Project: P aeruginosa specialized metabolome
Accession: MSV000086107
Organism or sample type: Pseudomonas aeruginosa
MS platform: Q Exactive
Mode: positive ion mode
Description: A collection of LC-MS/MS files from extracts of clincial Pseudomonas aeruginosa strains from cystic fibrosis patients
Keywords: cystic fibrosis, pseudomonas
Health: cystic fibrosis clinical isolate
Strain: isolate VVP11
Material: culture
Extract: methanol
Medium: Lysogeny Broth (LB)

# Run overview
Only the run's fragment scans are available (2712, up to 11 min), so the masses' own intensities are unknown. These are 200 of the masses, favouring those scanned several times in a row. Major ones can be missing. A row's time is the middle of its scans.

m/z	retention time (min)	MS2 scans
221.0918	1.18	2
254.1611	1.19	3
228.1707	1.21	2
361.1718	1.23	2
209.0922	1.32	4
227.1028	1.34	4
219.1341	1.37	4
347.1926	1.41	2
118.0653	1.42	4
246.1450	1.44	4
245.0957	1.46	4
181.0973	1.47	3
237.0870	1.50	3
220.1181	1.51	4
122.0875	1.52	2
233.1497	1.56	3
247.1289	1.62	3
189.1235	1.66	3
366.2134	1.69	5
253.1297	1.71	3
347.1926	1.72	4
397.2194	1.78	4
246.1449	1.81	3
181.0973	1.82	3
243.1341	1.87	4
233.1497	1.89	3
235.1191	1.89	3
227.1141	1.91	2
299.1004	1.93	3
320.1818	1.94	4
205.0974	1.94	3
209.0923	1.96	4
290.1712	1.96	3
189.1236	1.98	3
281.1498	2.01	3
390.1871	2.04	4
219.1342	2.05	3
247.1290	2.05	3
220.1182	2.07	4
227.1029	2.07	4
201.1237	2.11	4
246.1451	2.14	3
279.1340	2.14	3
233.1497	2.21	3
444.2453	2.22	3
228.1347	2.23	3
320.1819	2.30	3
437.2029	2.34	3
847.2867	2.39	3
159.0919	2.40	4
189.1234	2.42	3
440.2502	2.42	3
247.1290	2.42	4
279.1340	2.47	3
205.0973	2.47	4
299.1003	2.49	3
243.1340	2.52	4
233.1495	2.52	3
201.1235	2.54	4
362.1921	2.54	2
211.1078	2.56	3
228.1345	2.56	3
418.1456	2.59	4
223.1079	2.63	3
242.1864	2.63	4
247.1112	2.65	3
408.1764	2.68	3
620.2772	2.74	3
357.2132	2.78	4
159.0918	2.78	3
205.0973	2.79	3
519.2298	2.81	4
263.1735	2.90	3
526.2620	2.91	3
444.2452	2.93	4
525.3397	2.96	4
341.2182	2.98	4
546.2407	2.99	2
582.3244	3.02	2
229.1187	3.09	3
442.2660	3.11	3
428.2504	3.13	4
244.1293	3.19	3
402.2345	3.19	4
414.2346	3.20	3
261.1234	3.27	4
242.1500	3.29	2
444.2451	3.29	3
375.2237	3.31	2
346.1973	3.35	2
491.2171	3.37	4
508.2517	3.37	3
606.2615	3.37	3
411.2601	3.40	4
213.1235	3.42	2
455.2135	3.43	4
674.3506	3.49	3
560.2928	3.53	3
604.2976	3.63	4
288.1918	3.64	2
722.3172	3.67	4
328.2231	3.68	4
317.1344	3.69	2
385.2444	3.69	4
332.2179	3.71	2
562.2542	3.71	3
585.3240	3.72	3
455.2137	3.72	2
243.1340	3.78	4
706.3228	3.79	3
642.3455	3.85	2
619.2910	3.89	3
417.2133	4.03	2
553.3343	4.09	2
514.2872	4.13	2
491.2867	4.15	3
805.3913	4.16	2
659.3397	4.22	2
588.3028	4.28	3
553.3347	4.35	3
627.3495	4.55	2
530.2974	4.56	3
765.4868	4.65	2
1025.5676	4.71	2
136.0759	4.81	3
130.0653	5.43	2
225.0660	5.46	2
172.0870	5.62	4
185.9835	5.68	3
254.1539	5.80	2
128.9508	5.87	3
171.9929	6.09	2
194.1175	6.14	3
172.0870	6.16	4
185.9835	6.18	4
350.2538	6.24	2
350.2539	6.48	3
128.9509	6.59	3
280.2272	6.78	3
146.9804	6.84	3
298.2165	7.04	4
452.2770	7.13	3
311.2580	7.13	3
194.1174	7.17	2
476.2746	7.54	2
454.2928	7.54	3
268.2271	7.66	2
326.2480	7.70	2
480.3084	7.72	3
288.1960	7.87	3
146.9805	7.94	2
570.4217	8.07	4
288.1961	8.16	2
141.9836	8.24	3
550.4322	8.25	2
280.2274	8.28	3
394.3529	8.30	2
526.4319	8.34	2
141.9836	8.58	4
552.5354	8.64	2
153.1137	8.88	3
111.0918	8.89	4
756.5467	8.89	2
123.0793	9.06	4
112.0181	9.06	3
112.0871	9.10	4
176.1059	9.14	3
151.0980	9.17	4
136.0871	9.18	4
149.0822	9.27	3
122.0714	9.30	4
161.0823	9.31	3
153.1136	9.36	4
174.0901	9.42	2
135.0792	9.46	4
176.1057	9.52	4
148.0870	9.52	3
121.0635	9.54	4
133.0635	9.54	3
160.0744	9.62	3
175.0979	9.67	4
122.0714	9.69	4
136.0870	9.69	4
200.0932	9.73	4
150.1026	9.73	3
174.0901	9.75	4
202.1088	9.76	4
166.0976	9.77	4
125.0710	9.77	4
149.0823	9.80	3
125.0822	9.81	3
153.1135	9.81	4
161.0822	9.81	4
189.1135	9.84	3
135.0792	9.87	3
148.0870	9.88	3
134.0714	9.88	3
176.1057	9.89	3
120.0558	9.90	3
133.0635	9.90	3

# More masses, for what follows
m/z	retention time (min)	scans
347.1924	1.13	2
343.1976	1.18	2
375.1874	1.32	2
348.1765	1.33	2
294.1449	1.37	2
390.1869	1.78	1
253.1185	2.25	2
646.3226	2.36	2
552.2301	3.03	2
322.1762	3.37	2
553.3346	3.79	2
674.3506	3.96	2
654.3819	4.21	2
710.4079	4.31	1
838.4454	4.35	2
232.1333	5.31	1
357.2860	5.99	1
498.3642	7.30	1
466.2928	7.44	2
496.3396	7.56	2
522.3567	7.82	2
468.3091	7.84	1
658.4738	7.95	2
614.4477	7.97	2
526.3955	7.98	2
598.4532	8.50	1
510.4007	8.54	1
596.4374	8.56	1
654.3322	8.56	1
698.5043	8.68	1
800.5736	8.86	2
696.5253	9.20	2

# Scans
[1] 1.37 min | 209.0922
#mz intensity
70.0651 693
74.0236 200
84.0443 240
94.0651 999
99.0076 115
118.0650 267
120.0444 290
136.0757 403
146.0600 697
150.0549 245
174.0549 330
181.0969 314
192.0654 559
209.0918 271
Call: Putatively Kynurenine (C10H12N2O3, [M+H]+): Nc1ccccc1C(=O)CC(N)C(=O)O.
Peak assignments: 74.0236 C2H4NO2+ | 94.0651 C6H8N+ | 99.0076 C4H3O3+ | 118.0650 C8H8N+ | 120.0444 C7H6NO+ | 136.0757 C8H10NO+ | 146.0600 C9H8NO+ | 150.0549 C8H8NO2+ | 174.0549 C10H8NO2+ | 192.0654 C10H10NO3+ | 209.0918 C10H13N2O3+ precursor

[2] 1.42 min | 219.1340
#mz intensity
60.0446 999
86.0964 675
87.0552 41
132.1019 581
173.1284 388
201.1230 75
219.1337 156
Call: Serylleucine, C9H18N2O4, [M+H]+, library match (level 2). SMILES CC(C)CC(NC(=O)C(N)CO)C(=O)O Stereochemistry is not determined.
Peak assignments: 60.0446 C2H6NO+ | 86.0964 C5H12N+ | 87.0552 C3H7N2O+ | 132.1019 C6H14NO2+ | 173.1284 C8H17N2O2+ | 201.1230 C9H17N2O3+ | 219.1337 C9H19N2O4+ precursor

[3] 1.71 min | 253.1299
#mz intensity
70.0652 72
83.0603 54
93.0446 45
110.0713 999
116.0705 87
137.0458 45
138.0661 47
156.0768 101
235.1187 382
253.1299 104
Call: [M+H]+ of C11H16N4O3; a weak lead is Histidylproline, NC(Cc1c[nH]cn1)C(=O)N1CCCC1C(=O)O or something close to it. Estimated probability 0.54.
Peak assignments: 70.0652 C4H8N+ | 83.0603 C4H7N2+ | 93.0446 C5H5N2+ | 110.0713 C5H8N3+ | 116.0705 C5H10NO2+ | 137.0458 C5H5N4O+ | 138.0661 C6H8N3O+ | 156.0768 C6H10N3O2+ | 235.1187 C11H15N4O2+ | 253.1299 C11H17N4O3+ precursor

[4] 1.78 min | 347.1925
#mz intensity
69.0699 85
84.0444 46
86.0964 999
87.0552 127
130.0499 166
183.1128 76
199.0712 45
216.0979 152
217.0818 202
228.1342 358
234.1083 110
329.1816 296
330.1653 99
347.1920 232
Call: [M+H]+ of C14H26N4O6; a weak lead is Ile-Asn-Thr, CCC(C)C(N)C(=O)NC(CC(N)=O)C(=O)NC(C(=O)O)C(C)O or something close to it. Estimated probability 0.52.
Peak assignments: 69.0699 C5H9+ | 84.0444 C4H6NO+ | 86.0964 C5H12N+ | 87.0552 C3H7N2O+ | 130.0499 C5H8NO3+ | 183.1128 C9H15N2O2+ | 199.0712 C8H11N2O4+ | 216.0979 C8H14N3O4+ | 217.0818 C8H13N2O5+ | 228.1342 C10H18N3O3+ | 234.1083 C8H16N3O5+ | 329.1816 C14H25N4O5+ | 330.1653 C14H24N3O6+ | 347.1920 C14H27N4O6+ precursor
Candidates for C14H26N4O6 [M+H]+, with the chance of each: Ile-Asn-Thr, CCC(C)C(N)C(=O)NC(CC(N)=O)C(=O)NC(C(=O)O)C(C)O, p=0.42 | Leu-Asn-Thr, CC(C)CC(N)C(=O)NC(CC(N)=O)C(=O)NC(C(=O)O)C(C)O, p=0.07 | other, p=0.51

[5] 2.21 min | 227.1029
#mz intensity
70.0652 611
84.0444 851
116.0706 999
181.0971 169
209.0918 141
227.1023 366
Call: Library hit: PyroGlu-Pro; C10H14N2O4; [M+H]+; O=C1CCC(C(=O)N2CCCC2C(=O)O)N1.
Peak assignments: 70.0652 C4H8N+ pyrrolinium (proline/pyrrolidine immonium) | 84.0444 C4H6NO+ | 116.0706 C5H10NO2+ | 181.0971 C9H13N2O2+ | 209.0918 C10H13N2O3+ | 227.1023 C10H15N2O4+ precursor

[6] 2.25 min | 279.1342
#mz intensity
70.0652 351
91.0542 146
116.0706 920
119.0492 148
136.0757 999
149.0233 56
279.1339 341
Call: [M+H]+, C14H18N2O4, NC(Cc1ccc(O)cc1)C(=O)N1CCCC1C(=O)O, tyrosyl-proline [level 2] Isomers are not excluded.
Peak assignments: 70.0652 C4H8N+ pyrrolinium (proline/pyrrolidine immonium) | 91.0542 C7H7+ benzyl/tropylium | 116.0706 C5H10NO2+ | 119.0492 C8H7O+ | 136.0757 C8H10NO+ tyrosine immonium | 279.1339 C14H19N2O4+ precursor

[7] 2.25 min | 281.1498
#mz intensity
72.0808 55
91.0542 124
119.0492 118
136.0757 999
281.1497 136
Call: Level 2: Tyrosyl-Valine | C14H20N2O4 | [M+H]+ | CC(C)C(NC(=O)C(N)Cc1ccc(O)cc1)C(=O)O.
Peak assignments: 72.0808 C4H10N+ valine immonium | 91.0542 C7H7+ benzyl/tropylium | 119.0492 C8H7O+ | 136.0757 C8H10NO+ tyrosine immonium | 281.1497 C14H21N2O4+ precursor

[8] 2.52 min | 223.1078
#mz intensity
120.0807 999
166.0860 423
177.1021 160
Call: C11H14N2O3, seen as [M+H]+. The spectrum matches Glycyl-L-phenylalanine, NCC(=O)NC(Cc1ccccc1)C(=O)O (MSI level 2).
Peak assignments: 120.0807 C8H10N+ phenylalanine immonium | 166.0860 C9H12NO2+ | 177.1021 C10H13N2O+

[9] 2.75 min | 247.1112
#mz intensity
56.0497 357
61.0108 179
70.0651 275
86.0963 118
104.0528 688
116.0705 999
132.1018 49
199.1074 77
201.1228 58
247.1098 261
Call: Likely Methionylproline, CSCCC(N)C(=O)N1CCCC1C(=O)O or a close isomer (C10H18N2O3S, [M+H]+). Estimated probability 0.76.
Peak assignments: 56.0497 C3H6N+ | 61.0108 C2H5S+ | 70.0651 C4H8N+ | 86.0963 C5H12N+ | 104.0528 C4H10NS+ | 116.0705 C5H10NO2+ | 132.1018 C6H14NO2+ | 199.1074 C9H15N2O3+ | 201.1228 C9H17N2O3+ | 247.1098 C10H19N2O3S+ precursor

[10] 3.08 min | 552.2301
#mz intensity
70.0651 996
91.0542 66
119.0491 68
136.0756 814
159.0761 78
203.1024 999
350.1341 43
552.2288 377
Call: [M+H]+ of C24H33N5O10; a weak lead is CC(NC(=O)C(N)CC(=O)O)C(=O)NC(Cc1ccc(O)cc1)C(=O)N1CCCC1C(=O)NC(CO)C(=O)O or something close to it. Estimated probability 0.52.
Peak assignments: 70.0651 C4H8N+ | 91.0542 C7H7+ | 119.0491 C8H7O+ | 136.0756 C8H10NO+ | 159.0761 C6H11N2O3+ | 203.1024 C8H15N2O4+ | 350.1341 C16H20N3O6+ | 552.2288 C24H34N5O10+ precursor
Candidates for C24H33N5O10 [M+H]+, with the chance of each: CC(NC(=O)C(N)CC(=O)O)C(=O)NC(Cc1ccc(O)cc1)C(=O)N1CCCC1C(=O)NC(CO)C(=O)O, p=0.24 | NCC(=O)NC(CCC(=O)O)C(=O)NC(Cc1ccc(O)cc1)C(=O)N1CCCC1C(=O)NC(CO)C(=O)O (in silico), p=0.03 | other, p=0.73

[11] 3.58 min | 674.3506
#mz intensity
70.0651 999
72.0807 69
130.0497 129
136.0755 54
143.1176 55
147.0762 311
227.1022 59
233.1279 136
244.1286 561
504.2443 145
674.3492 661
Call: [M+H]+ of C32H47N7O9; a weak lead is CC(N)C(=O)NC(C(=O)N1CCCC1C(=O)NC(Cc1ccc(O)cc1)C(=O)N1CCCC1C(=O)NC(CCC(N)=O)C(=O)O)C(C)C or something close to it. Estimated probability 0.56. Likely class: Carboxylic acids and derivatives.
Peak assignments: 70.0651 C4H8N+ | 72.0807 C4H10N+ | 130.0497 C5H8NO3+ | 136.0755 C8H10NO+ | 143.1176 C7H15N2O+ | 147.0762 C5H11N2O3+ | 227.1022 C10H15N2O4+ | 233.1279 C13H17N2O2+ | 244.1286 C10H18N3O4+ | 504.2443 C24H34N5O7+ | 674.3492 C32H48N7O9+ precursor

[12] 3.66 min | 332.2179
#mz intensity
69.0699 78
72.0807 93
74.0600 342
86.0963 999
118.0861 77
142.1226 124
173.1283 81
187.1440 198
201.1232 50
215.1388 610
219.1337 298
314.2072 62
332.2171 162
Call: [M+H]+ of C15H29N3O5; a weak lead is Ile-Thr-Val, CCC(C)C(N)C(=O)NC(C(=O)NC(C(=O)O)C(C)C)C(C)O or something close to it. Estimated probability 0.52. Likely class: Polypeptides.
Peak assignments: 69.0699 C5H9+ | 72.0807 C4H10N+ | 74.0600 C3H8NO+ | 86.0963 C5H12N+ | 118.0861 C5H12NO2+ | 142.1226 C8H16NO+ | 173.1283 C8H17N2O2+ | 187.1440 C9H19N2O2+ | 201.1232 C9H17N2O3+ | 215.1388 C10H19N2O3+ | 219.1337 C9H19N2O4+ | 314.2072 C15H28N3O4+ | 332.2171 C15H30N3O5+ precursor
Candidates for C15H29N3O5 [M+H]+, with the chance of each: Ile-Thr-Val, CCC(C)C(N)C(=O)NC(C(=O)NC(C(=O)O)C(C)C)C(C)O, p=0.41 | Leu-Thr-Val, CC(C)CC(N)C(=O)NC(C(=O)NC(C(=O)O)C(C)C)C(C)O, p=0.07 | other, p=0.52

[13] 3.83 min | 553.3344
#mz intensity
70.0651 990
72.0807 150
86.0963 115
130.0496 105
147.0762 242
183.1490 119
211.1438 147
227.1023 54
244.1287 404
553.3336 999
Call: [M+H]+ of C26H44N6O7; a weak lead is CC(C)CC(N)C(=O)N1CCCC1C(=O)NC(C(=O)N1CCCC1C(=O)NC(CCC(N)=O)C(=O)O)C(C)C or something close to it. Estimated probability 0.54.
Peak assignments: 70.0651 C4H8N+ | 72.0807 C4H10N+ | 86.0963 C5H12N+ | 130.0496 C5H8NO3+ | 147.0762 C5H11N2O3+ | 183.1490 C10H19N2O+ | 211.1438 C11H19N2O2+ | 227.1023 C10H15N2O4+ | 244.1287 C10H18N3O4+ | 553.3336 C26H45N6O7+ precursor

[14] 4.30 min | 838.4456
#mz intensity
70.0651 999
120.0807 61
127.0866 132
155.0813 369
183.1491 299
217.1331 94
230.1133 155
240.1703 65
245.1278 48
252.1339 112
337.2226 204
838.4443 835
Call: [M+H]+ of C41H59N9O10; a weak lead is CCC(C)C(NC(=O)C1CCCN1C(=O)CNC(=O)C1CCCN1C(=O)C(Cc1ccccc1)NC(=O)C1CCCN1)C(=O)N1CCCC1C(=O)NC(CC(N)=O)C(=O)O or something close to it. Estimated probability 0.51. Likely class: Peptidomimetics.
Peak assignments: 70.0651 C4H8N+ | 120.0807 C8H10N+ | 127.0866 C6H11N2O+ | 155.0813 C7H11N2O2+ | 183.1491 C10H19N2O+ | 217.1331 C13H17N2O+ | 230.1133 C9H16N3O4+ | 240.1703 C12H22N3O2+ | 245.1278 C14H17N2O2+ | 252.1339 C12H18N3O3+ | 838.4443 C41H60N9O10+ precursor
Candidates for C41H59N9O10 [M+H]+, with the chance of each: CCC(C)C(NC(=O)C1CCCN1C(=O)CNC(=O)C1CCCN1C(=O)C(Cc1ccccc1)NC(=O)C1CCCN1)C(=O)N1CCCC1C(=O)NC(CC(N)=O)C(=O)O, p=0.42 | CC(C)CC(NC(=O)C1CCCN1C(=O)CNC(=O)C1CCCN1C(=O)C(Cc1ccccc1)NC(=O)C1CCCN1)C(=O)N1CCCC1C(=O)NC(CC(N)=O)C(=O)O (in silico), p=0.03 | other, p=0.55

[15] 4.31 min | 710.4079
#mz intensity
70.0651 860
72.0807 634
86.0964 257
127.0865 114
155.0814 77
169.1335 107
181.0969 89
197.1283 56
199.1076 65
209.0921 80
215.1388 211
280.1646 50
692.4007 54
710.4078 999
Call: Likely CC(C)CC(NC(=O)C(NC(=O)C1CCCN1C(=O)C(N)CCC(=O)O)C(C)C)C(=O)NCC(=O)N1CCCC1C(=O)NC(C(=O)O)C(C)C or a close isomer (C33H55N7O10, [M+H]+). Estimated probability 0.74.
Peak assignments: 70.0651 C4H8N+ | 72.0807 C4H10N+ | 86.0964 C5H12N+ | 127.0865 C6H11N2O+ | 155.0814 C7H11N2O2+ | 169.1335 C9H17N2O+ | 181.0969 C9H13N2O2+ | 197.1283 C10H17N2O2+ | 199.1076 C9H15N2O3+ | 209.0921 C10H13N2O3+ | 215.1388 C10H19N2O3+ | 280.1646 C14H22N3O3+ | 710.4078 C33H56N7O10+ precursor

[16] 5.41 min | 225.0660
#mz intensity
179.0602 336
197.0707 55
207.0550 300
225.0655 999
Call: [M+H]+ of C13H8N2O2, probably phenazine-1-carboxylic acid, O=C(O)c1cccc2nc3ccccc3nc12. Estimated probability 0.90.
Peak assignments: 179.0602 C12H7N2+ | 197.0707 C12H9N2O+ | 207.0550 C13H7N2O+ | 225.0655 C13H9N2O2+ precursor
Candidates for C13H8N2O2 [M+H]+, with the chance of each: phenazine-1-carboxylic acid, O=C(O)c1cccc2nc3ccccc3nc12, p=0.90 | other, p=0.10

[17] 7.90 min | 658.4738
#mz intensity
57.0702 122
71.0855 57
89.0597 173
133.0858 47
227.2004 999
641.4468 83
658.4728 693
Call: Likely CCCCCCCCCCCC(=O)OCCOCCOCCOCCOCCOCCOCCOCCOCCOCCO or a close isomer (C32H64O12, [M+NH4]+). Estimated probability 0.73. Likely class: Fatty Acyls.
Peak assignments: 57.0702 C4H9+ | 71.0855 C5H11+ | 89.0597 C4H9O2+ | 133.0858 C6H13O3+ | 227.2004 C14H27O2+ | 641.4468 C32H65O12+ | 658.4728 C32H68NO12+ precursor

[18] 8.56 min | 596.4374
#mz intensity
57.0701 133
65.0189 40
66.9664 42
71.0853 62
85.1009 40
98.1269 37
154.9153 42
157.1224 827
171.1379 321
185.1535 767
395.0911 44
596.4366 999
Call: [M+NH4]+ of C30H58O10, probably CCCCCCCCC(=O)OCCOCCOCCOCCOCCOCCOCCOC(=O)CCCCCC. Estimated probability 0.75.
Peak assignments: 57.0701 C4H9+ | 71.0853 C5H11+ | 85.1009 C6H13+ | 157.1224 C9H17O2+ | 171.1379 C10H19O2+ | 185.1535 C11H21O2+ | 596.4366 C30H62NO10+ precursor
Candidates for C30H58O10 [M+NH4]+, with the chance of each: CCCCCCCCC(=O)OCCOCCOCCOCCOCCOCCOCCOC(=O)CCCCCC, p=0.75 | other, p=0.25

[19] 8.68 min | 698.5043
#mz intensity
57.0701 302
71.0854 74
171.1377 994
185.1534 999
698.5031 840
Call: [M+NH4]+ of C35H68O12, probably CCCCCCCCC(=O)OCCOCCOCCOCCOCCOCCOCCOCCOCCOC(=O)CCCCCCC. Estimated probability 0.72.
Peak assignments: 57.0701 C4H9+ | 71.0854 C5H11+ | 171.1377 C10H19O2+ | 185.1534 C11H21O2+ | 698.5031 C35H72NO12+ precursor
Candidates for C35H68O12 [M+NH4]+, with the chance of each: CCCCCCCCC(=O)OCCOCCOCCOCCOCCOCCOCCOCCOCCOC(=O)CCCCCCC, p=0.72 | CCCCCCCCC(=O)OCCOCCOCCOCCOCCOCCOCCOCCOCCOC(=O)C(CC)CCCC, p=0.04 | other, p=0.24

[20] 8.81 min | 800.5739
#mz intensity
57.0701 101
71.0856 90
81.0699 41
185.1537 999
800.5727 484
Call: [M+NH4]+ of C40H78O14; best candidate, uncertain: CCCCCCCCC(=O)OCCOCCOCCOCCOCCOCCOCCOCCOCCOCCOCCOC(=O)CCCCCCCC. Estimated probability 0.54. Likely class: Glycerolipids.
Peak assignments: 57.0701 C4H9+ | 71.0856 C5H11+ | 81.0699 C6H9+ | 185.1537 C11H21O2+ | 800.5727 C40H82NO14+ precursor
Candidates for C40H78O14 [M+NH4]+, with the chance of each: CCCCCCCCC(=O)OCCOCCOCCOCCOCCOCCOCCOCCOCCOCCOCCOC(=O)CCCCCCCC, p=0.54 | other, p=0.46

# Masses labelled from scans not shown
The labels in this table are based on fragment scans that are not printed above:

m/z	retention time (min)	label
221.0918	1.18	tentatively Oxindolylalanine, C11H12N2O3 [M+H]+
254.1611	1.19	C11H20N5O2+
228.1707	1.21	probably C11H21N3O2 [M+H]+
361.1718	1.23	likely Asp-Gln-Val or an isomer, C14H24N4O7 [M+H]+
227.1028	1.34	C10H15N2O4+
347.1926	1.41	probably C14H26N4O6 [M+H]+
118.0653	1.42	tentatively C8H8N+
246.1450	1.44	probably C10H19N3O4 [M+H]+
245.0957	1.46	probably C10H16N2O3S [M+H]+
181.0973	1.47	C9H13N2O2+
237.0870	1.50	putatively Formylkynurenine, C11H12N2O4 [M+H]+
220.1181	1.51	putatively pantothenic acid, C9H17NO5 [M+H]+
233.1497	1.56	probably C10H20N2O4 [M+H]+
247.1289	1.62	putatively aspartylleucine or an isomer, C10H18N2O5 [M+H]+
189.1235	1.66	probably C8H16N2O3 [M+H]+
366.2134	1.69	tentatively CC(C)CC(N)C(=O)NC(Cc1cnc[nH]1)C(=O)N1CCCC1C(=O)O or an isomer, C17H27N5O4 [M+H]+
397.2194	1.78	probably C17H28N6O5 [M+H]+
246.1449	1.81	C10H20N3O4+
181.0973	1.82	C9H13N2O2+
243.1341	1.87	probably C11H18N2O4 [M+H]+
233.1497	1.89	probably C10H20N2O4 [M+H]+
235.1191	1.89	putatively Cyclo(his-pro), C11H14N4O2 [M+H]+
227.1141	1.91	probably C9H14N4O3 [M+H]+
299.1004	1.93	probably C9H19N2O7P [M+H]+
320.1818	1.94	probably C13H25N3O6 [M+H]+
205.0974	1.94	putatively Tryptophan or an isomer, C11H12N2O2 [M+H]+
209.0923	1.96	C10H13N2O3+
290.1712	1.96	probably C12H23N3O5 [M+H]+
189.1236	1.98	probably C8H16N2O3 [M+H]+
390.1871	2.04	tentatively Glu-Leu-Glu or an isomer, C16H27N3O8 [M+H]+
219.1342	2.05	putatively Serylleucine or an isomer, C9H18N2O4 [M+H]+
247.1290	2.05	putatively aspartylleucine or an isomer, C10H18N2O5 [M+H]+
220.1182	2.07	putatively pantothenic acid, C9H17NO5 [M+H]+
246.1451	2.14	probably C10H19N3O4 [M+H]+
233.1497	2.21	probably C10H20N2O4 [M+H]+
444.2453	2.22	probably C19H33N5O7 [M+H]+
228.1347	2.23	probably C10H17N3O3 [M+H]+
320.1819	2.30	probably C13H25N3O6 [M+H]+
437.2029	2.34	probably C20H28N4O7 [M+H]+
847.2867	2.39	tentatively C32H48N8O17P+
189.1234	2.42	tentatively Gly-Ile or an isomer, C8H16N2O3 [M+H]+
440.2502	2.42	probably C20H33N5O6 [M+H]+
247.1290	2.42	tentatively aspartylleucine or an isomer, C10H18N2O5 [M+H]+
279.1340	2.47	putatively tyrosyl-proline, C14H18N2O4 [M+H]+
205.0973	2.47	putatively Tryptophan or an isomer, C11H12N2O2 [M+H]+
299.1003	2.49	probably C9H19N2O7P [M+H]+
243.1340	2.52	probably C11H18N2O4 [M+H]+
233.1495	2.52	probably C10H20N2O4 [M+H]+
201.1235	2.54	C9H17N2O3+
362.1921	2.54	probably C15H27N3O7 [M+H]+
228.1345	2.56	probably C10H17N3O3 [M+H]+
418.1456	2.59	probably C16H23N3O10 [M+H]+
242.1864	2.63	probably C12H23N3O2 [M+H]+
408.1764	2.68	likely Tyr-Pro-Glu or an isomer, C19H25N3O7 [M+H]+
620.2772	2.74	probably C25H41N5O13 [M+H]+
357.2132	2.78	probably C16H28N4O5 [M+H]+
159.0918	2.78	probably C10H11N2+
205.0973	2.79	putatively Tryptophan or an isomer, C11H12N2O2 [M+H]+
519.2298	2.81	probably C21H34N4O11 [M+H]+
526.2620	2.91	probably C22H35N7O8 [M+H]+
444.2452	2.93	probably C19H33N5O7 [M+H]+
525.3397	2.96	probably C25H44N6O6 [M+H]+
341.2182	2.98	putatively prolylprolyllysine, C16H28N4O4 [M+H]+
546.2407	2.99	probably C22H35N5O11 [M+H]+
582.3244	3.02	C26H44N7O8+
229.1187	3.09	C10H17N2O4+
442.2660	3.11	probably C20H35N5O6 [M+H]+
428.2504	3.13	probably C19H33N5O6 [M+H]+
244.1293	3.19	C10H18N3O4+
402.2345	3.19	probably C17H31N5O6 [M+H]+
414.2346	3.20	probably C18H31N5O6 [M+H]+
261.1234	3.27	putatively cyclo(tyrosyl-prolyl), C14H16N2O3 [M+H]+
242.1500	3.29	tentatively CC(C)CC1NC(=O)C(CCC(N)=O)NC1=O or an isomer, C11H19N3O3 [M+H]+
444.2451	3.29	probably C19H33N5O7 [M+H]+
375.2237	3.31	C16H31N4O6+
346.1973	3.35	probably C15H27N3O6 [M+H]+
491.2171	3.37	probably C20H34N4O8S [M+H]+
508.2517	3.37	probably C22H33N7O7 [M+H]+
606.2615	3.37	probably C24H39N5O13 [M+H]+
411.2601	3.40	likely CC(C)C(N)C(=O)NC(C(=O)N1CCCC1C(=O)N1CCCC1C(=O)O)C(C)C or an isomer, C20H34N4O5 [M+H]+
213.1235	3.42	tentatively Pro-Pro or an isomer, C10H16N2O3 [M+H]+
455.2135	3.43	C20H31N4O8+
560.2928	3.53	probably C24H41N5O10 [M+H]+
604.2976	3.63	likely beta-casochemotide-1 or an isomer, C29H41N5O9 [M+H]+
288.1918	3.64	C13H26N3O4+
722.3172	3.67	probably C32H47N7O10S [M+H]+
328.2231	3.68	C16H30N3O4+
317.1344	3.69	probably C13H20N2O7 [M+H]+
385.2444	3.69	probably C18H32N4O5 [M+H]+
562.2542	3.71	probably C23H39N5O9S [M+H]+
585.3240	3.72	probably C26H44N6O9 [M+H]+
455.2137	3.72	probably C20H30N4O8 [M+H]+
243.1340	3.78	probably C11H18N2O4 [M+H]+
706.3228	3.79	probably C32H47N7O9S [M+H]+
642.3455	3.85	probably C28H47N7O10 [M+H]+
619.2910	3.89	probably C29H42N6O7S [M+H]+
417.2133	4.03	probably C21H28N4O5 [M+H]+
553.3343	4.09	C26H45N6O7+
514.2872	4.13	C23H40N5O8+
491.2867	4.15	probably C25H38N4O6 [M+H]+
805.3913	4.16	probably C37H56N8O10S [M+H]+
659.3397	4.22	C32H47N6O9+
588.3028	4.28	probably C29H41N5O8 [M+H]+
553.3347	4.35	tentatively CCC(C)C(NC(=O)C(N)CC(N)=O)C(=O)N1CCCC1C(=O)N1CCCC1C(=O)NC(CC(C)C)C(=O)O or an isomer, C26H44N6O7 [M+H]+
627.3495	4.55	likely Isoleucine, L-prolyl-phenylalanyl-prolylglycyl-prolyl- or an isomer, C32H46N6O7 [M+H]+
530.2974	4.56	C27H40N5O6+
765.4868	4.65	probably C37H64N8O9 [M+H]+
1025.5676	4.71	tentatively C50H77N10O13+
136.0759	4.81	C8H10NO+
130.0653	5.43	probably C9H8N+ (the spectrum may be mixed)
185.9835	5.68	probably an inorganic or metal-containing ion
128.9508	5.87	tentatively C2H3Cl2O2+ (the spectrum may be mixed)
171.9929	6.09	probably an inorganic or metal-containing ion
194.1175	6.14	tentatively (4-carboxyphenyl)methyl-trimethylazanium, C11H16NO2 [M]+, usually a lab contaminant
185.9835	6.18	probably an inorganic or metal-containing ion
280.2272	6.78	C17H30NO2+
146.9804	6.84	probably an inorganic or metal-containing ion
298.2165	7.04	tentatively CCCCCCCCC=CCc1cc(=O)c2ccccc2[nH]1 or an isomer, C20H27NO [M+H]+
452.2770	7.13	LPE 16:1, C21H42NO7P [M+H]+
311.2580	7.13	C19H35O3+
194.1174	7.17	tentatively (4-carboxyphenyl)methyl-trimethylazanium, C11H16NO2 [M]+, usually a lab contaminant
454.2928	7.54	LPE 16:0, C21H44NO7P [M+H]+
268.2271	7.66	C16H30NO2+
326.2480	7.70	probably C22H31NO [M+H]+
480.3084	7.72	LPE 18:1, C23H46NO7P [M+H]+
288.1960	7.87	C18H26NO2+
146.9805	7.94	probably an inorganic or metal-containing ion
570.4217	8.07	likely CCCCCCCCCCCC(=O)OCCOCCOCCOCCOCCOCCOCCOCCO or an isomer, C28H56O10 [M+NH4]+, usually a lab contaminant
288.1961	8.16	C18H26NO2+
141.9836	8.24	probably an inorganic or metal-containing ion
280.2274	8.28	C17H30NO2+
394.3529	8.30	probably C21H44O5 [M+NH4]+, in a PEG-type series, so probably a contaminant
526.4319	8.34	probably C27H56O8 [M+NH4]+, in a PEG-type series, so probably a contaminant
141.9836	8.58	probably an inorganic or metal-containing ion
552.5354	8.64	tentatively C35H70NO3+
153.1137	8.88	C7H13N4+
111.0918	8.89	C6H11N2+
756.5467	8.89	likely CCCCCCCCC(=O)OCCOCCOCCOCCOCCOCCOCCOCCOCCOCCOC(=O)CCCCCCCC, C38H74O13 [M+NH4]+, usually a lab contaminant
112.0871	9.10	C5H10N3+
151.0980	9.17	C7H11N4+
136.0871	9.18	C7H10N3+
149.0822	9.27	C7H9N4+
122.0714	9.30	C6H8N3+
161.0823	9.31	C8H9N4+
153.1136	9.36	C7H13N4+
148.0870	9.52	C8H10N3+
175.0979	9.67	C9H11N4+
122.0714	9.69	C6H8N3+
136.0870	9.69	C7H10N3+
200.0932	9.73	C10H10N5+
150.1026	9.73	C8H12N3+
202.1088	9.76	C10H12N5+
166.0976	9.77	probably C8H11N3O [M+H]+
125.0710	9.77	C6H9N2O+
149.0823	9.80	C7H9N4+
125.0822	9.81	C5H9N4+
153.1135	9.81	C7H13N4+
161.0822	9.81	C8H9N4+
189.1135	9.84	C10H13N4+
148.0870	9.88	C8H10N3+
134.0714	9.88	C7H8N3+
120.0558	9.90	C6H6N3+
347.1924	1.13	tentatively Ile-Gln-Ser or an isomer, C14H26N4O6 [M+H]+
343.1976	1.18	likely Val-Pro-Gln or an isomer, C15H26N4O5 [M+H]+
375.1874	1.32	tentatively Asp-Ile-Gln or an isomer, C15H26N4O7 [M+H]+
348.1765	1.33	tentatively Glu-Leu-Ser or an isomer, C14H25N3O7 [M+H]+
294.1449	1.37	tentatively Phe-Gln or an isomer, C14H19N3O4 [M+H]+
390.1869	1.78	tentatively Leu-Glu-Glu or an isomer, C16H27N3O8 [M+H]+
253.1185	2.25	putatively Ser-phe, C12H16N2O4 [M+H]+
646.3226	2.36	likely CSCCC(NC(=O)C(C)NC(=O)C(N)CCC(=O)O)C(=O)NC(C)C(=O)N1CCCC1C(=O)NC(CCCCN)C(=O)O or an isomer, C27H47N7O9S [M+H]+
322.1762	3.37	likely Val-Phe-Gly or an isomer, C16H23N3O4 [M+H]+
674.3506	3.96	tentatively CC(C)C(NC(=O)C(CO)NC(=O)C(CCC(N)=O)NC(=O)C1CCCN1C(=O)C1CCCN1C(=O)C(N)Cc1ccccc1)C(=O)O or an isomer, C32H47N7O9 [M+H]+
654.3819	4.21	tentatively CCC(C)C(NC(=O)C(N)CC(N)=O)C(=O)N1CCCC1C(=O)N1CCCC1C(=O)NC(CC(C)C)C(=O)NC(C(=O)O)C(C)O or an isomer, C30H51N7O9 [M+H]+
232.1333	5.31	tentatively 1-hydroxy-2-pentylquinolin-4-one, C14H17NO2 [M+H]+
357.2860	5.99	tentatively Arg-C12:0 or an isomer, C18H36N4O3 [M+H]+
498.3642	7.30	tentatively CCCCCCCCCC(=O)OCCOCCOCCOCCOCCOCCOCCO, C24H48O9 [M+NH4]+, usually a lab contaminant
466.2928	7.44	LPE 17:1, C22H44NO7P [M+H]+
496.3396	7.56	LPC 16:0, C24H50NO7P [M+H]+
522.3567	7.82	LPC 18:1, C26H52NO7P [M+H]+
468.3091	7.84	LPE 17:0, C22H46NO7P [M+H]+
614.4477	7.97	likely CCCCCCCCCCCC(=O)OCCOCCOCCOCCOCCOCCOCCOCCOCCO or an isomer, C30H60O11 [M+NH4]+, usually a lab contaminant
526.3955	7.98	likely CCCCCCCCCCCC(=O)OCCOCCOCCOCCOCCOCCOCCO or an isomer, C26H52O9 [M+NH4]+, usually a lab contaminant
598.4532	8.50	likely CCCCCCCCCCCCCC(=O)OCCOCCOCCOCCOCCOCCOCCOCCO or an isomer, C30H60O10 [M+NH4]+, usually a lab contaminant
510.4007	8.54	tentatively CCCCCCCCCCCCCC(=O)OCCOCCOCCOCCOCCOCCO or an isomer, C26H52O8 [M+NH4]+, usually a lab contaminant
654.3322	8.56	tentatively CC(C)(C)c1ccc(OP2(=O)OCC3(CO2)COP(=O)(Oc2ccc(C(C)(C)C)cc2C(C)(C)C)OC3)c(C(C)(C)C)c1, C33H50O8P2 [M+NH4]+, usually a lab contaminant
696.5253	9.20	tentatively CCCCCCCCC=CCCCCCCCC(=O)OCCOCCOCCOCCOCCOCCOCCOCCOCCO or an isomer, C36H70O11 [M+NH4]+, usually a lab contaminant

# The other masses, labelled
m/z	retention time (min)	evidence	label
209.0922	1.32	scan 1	putatively Kynurenine, C10H12N2O3 [M+H]+
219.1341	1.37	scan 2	putatively Serylleucine or an isomer, C9H18N2O4 [M+H]+
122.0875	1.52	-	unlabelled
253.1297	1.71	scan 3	tentatively Histidylproline or an isomer, C11H16N4O3 [M+H]+
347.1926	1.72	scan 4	tentatively Ile-Asn-Thr or an isomer, C14H26N4O6 [M+H]+
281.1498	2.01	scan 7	putatively Tyrosyl-Valine, C14H20N2O4 [M+H]+
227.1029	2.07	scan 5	putatively PyroGlu-Pro, C10H14N2O4 [M+H]+
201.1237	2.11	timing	probably [M+H-H2O]+ of the molecule that gives 219.1342 (putatively Serylleucine or an isomer)
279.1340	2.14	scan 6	putatively tyrosyl-proline, C14H18N2O4 [M+H]+
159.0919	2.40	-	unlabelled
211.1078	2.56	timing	probably [M+H-NH3]+ of the molecule that gives 228.1345 (C10H17N3O3)
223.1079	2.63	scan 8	putatively Glycyl-L-phenylalanine, C11H14N2O3 [M+H]+
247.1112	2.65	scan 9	likely Methionylproline or an isomer, C10H18N2O3S [M+H]+
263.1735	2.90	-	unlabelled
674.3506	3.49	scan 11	tentatively CC(N)C(=O)NC(C(=O)N1CCCC1C(=O)NC(Cc1ccc(O)cc1)C(=O)N1CCCC1C(=O)NC(CCC(N)=O)C(=O)O)C(C)C or an isomer, C32H47N7O9 [M+H]+
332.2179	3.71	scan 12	tentatively Ile-Thr-Val or an isomer, C15H29N3O5 [M+H]+
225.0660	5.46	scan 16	likely phenazine-1-carboxylic acid, C13H8N2O2 [M+H]+
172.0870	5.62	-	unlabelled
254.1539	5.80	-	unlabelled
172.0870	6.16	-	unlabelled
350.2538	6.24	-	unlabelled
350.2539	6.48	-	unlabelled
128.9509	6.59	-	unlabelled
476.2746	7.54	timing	probably [M+Na]+ of the molecule that gives 454.2928 (LPE 16:0)
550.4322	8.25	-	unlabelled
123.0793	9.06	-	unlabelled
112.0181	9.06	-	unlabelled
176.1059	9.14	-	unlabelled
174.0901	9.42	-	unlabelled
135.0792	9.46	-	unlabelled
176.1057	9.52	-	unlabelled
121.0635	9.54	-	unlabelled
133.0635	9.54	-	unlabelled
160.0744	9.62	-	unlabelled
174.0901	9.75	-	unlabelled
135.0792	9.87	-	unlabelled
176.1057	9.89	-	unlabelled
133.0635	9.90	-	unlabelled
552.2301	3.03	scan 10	tentatively CC(NC(=O)C(N)CC(=O)O)C(=O)NC(Cc1ccc(O)cc1)C(=O)N1CCCC1C(=O)NC(CO)C(=O)O or an isomer, C24H33N5O10 [M+H]+
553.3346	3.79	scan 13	tentatively CC(C)CC(N)C(=O)N1CCCC1C(=O)NC(C(=O)N1CCCC1C(=O)NC(CCC(N)=O)C(=O)O)C(C)C or an isomer, C26H44N6O7 [M+H]+
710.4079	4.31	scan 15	likely CC(C)CC(NC(=O)C(NC(=O)C1CCCN1C(=O)C(N)CCC(=O)O)C(C)C)C(=O)NCC(=O)N1CCCC1C(=O)NC(C(=O)O)C(C)C or an isomer, C33H55N7O10 [M+H]+
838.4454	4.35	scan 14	tentatively CCC(C)C(NC(=O)C1CCCN1C(=O)CNC(=O)C1CCCN1C(=O)C(Cc1ccccc1)NC(=O)C1CCCN1)C(=O)N1CCCC1C(=O)NC(CC(N)=O)C(=O)O or an isomer, C41H59N9O10 [M+H]+
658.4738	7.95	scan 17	likely CCCCCCCCCCCC(=O)OCCOCCOCCOCCOCCOCCOCCOCCOCCOCCO or an isomer, C32H64O12 [M+NH4]+, usually a lab contaminant
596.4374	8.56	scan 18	likely CCCCCCCCC(=O)OCCOCCOCCOCCOCCOCCOCCOC(=O)CCCCCC, C30H58O10 [M+NH4]+, usually a lab contaminant
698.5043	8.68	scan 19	likely CCCCCCCCC(=O)OCCOCCOCCOCCOCCOCCOCCOCCOCCOC(=O)CCCCCCC, C35H68O12 [M+NH4]+, usually a lab contaminant
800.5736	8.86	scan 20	tentatively CCCCCCCCC(=O)OCCOCCOCCOCCOCCOCCOCCOCCOCCOCCOCCOC(=O)CCCCCCCC, C40H78O14 [M+NH4]+, usually a lab contaminant

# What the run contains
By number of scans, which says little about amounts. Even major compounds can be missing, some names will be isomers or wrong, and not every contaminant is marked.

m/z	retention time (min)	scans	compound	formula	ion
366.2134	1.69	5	tentatively CC(C)CC(N)C(=O)NC(Cc1cnc[nH]1)C(=O)N1CCCC1C(=O)O or an isomer	C17H27N5O4	[M+H]+
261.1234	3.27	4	putatively cyclo(tyrosyl-prolyl)	C14H16N2O3	[M+H]+
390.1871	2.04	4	tentatively Glu-Leu-Glu or an isomer	C16H27N3O8	[M+H]+
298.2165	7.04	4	tentatively CCCCCCCCC=CCc1cc(=O)c2ccccc2[nH]1 or an isomer	C20H27NO	[M+H]+
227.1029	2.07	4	putatively PyroGlu-Pro	C10H14N2O4	[M+H]+
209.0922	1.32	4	putatively Kynurenine	C10H12N2O3	[M+H]+
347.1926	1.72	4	tentatively Ile-Asn-Thr or an isomer	C14H26N4O6	[M+H]+
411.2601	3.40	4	likely CC(C)C(N)C(=O)NC(C(=O)N1CCCC1C(=O)N1CCCC1C(=O)O)C(C)C or an isomer	C20H34N4O5	[M+H]+
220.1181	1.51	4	putatively pantothenic acid	C9H17NO5	[M+H]+
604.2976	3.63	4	likely beta-casochemotide-1 or an isomer	C29H41N5O9	[M+H]+
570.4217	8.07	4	likely CCCCCCCCCCCC(=O)OCCOCCOCCOCCOCCOCCOCCOCCO or an isomer, usually a lab contaminant	C28H56O10	[M+NH4]+
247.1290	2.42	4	tentatively aspartylleucine or an isomer	C10H18N2O5	[M+H]+
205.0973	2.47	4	putatively Tryptophan or an isomer	C11H12N2O2	[M+H]+
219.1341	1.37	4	putatively Serylleucine or an isomer	C9H18N2O4	[M+H]+
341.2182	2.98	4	putatively prolylprolyllysine	C16H28N4O4	[M+H]+
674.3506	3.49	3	tentatively CC(N)C(=O)NC(C(=O)N1CCCC1C(=O)NC(Cc1ccc(O)cc1)C(=O)N1CCCC1C(=O)NC(CCC(N)=O)C(=O)O)C(C)C or an isomer	C32H47N7O9	[M+H]+
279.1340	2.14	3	putatively tyrosyl-proline	C14H18N2O4	[M+H]+
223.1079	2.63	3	putatively Glycyl-L-phenylalanine	C11H14N2O3	[M+H]+
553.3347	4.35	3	tentatively CCC(C)C(NC(=O)C(N)CC(N)=O)C(=O)N1CCCC1C(=O)N1CCCC1C(=O)NC(CC(C)C)C(=O)O or an isomer	C26H44N6O7	[M+H]+
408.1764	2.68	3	likely Tyr-Pro-Glu or an isomer	C19H25N3O7	[M+H]+
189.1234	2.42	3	tentatively Gly-Ile or an isomer	C8H16N2O3	[M+H]+
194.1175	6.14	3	tentatively (4-carboxyphenyl)methyl-trimethylazanium, usually a lab contaminant	C11H16NO2	[M]+
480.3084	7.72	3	LPE 18:1	C23H46NO7P	[M+H]+
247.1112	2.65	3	likely Methionylproline or an isomer	C10H18N2O3S	[M+H]+
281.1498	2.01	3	putatively Tyrosyl-Valine	C14H20N2O4	[M+H]+
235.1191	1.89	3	putatively Cyclo(his-pro)	C11H14N4O2	[M+H]+
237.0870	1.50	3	putatively Formylkynurenine	C11H12N2O4	[M+H]+
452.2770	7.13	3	LPE 16:1	C21H42NO7P	[M+H]+
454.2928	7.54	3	LPE 16:0	C21H44NO7P	[M+H]+
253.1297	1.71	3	tentatively Histidylproline or an isomer	C11H16N4O3	[M+H]+
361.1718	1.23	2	likely Asp-Gln-Val or an isomer	C14H24N4O7	[M+H]+
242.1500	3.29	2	tentatively CC(C)CC1NC(=O)C(CCC(N)=O)NC1=O or an isomer	C11H19N3O3	[M+H]+
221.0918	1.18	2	tentatively Oxindolylalanine	C11H12N2O3	[M+H]+
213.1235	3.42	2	tentatively Pro-Pro or an isomer	C10H16N2O3	[M+H]+
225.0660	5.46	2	likely phenazine-1-carboxylic acid	C13H8N2O2	[M+H]+
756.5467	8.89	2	likely CCCCCCCCC(=O)OCCOCCOCCOCCOCCOCCOCCOCCOCCOCCOC(=O)CCCCCCCC, usually a lab contaminant	C38H74O13	[M+NH4]+
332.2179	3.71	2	tentatively Ile-Thr-Val or an isomer	C15H29N3O5	[M+H]+
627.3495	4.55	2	likely Isoleucine, L-prolyl-phenylalanyl-prolylglycyl-prolyl- or an isomer	C32H46N6O7	[M+H]+
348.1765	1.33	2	tentatively Glu-Leu-Ser or an isomer	C14H25N3O7	[M+H]+
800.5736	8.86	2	tentatively CCCCCCCCC(=O)OCCOCCOCCOCCOCCOCCOCCOCCOCCOCCOCCOC(=O)CCCCCCCC, usually a lab contaminant	C40H78O14	[M+NH4]+
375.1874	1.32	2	tentatively Asp-Ile-Gln or an isomer	C15H26N4O7	[M+H]+
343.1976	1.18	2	likely Val-Pro-Gln or an isomer	C15H26N4O5	[M+H]+
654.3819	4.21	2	tentatively CCC(C)C(NC(=O)C(N)CC(N)=O)C(=O)N1CCCC1C(=O)N1CCCC1C(=O)NC(CC(C)C)C(=O)NC(C(=O)O)C(C)O or an isomer	C30H51N7O9	[M+H]+
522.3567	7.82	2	LPC 18:1	C26H52NO7P	[M+H]+
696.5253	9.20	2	tentatively CCCCCCCCC=CCCCCCCCC(=O)OCCOCCOCCOCCOCCOCCOCCOCCOCCO or an isomer, usually a lab contaminant	C36H70O11	[M+NH4]+
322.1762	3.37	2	likely Val-Phe-Gly or an isomer	C16H23N3O4	[M+H]+
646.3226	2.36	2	likely CSCCC(NC(=O)C(C)NC(=O)C(N)CCC(=O)O)C(=O)NC(C)C(=O)N1CCCC1C(=O)NC(CCCCN)C(=O)O or an isomer	C27H47N7O9S	[M+H]+
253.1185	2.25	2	putatively Ser-phe	C12H16N2O4	[M+H]+
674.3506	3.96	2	tentatively CC(C)C(NC(=O)C(CO)NC(=O)C(CCC(N)=O)NC(=O)C1CCCN1C(=O)C1CCCN1C(=O)C(N)Cc1ccccc1)C(=O)O or an isomer	C32H47N7O9	[M+H]+
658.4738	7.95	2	likely CCCCCCCCCCCC(=O)OCCOCCOCCOCCOCCOCCOCCOCCOCCOCCO or an isomer, usually a lab contaminant	C32H64O12	[M+NH4]+
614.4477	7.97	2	likely CCCCCCCCCCCC(=O)OCCOCCOCCOCCOCCOCCOCCOCCOCCO or an isomer, usually a lab contaminant	C30H60O11	[M+NH4]+
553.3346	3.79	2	tentatively CC(C)CC(N)C(=O)N1CCCC1C(=O)NC(C(=O)N1CCCC1C(=O)NC(CCC(N)=O)C(=O)O)C(C)C or an isomer	C26H44N6O7	[M+H]+
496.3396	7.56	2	LPC 16:0	C24H50NO7P	[M+H]+
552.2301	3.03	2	tentatively CC(NC(=O)C(N)CC(=O)O)C(=O)NC(Cc1ccc(O)cc1)C(=O)N1CCCC1C(=O)NC(CO)C(=O)O or an isomer	C24H33N5O10	[M+H]+
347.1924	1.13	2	tentatively Ile-Gln-Ser or an isomer	C14H26N4O6	[M+H]+
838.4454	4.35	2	tentatively CCC(C)C(NC(=O)C1CCCN1C(=O)CNC(=O)C1CCCN1C(=O)C(Cc1ccccc1)NC(=O)C1CCCN1)C(=O)N1CCCC1C(=O)NC(CC(N)=O)C(=O)O or an isomer	C41H59N9O10	[M+H]+
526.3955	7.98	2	likely CCCCCCCCCCCC(=O)OCCOCCOCCOCCOCCOCCOCCO or an isomer, usually a lab contaminant	C26H52O9	[M+NH4]+
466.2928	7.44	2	LPE 17:1	C22H44NO7P	[M+H]+
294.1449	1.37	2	tentatively Phe-Gln or an isomer	C14H19N3O4	[M+H]+
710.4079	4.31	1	likely CC(C)CC(NC(=O)C(NC(=O)C1CCCN1C(=O)C(N)CCC(=O)O)C(C)C)C(=O)NCC(=O)N1CCCC1C(=O)NC(C(=O)O)C(C)C or an isomer	C33H55N7O10	[M+H]+
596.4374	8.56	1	likely CCCCCCCCC(=O)OCCOCCOCCOCCOCCOCCOCCOC(=O)CCCCCC, usually a lab contaminant	C30H58O10	[M+NH4]+
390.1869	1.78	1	tentatively Leu-Glu-Glu or an isomer	C16H27N3O8	[M+H]+
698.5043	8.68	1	likely CCCCCCCCC(=O)OCCOCCOCCOCCOCCOCCOCCOCCOCCOC(=O)CCCCCCC, usually a lab contaminant	C35H68O12	[M+NH4]+
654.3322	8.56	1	tentatively CC(C)(C)c1ccc(OP2(=O)OCC3(CO2)COP(=O)(Oc2ccc(C(C)(C)C)cc2C(C)(C)C)OC3)c(C(C)(C)C)c1, usually a lab contaminant	C33H50O8P2	[M+NH4]+
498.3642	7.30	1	tentatively CCCCCCCCCC(=O)OCCOCCOCCOCCOCCOCCOCCO, usually a lab contaminant	C24H48O9	[M+NH4]+
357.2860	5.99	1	tentatively Arg-C12:0 or an isomer	C18H36N4O3	[M+H]+
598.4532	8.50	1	likely CCCCCCCCCCCCCC(=O)OCCOCCOCCOCCOCCOCCOCCOCCO or an isomer, usually a lab contaminant	C30H60O10	[M+NH4]+
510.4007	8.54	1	tentatively CCCCCCCCCCCCCC(=O)OCCOCCOCCOCCOCCOCCO or an isomer, usually a lab contaminant	C26H52O8	[M+NH4]+
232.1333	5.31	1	tentatively 1-hydroxy-2-pentylquinolin-4-one	C14H17NO2	[M+H]+
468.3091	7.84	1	LPE 17:0	C22H46NO7P	[M+H]+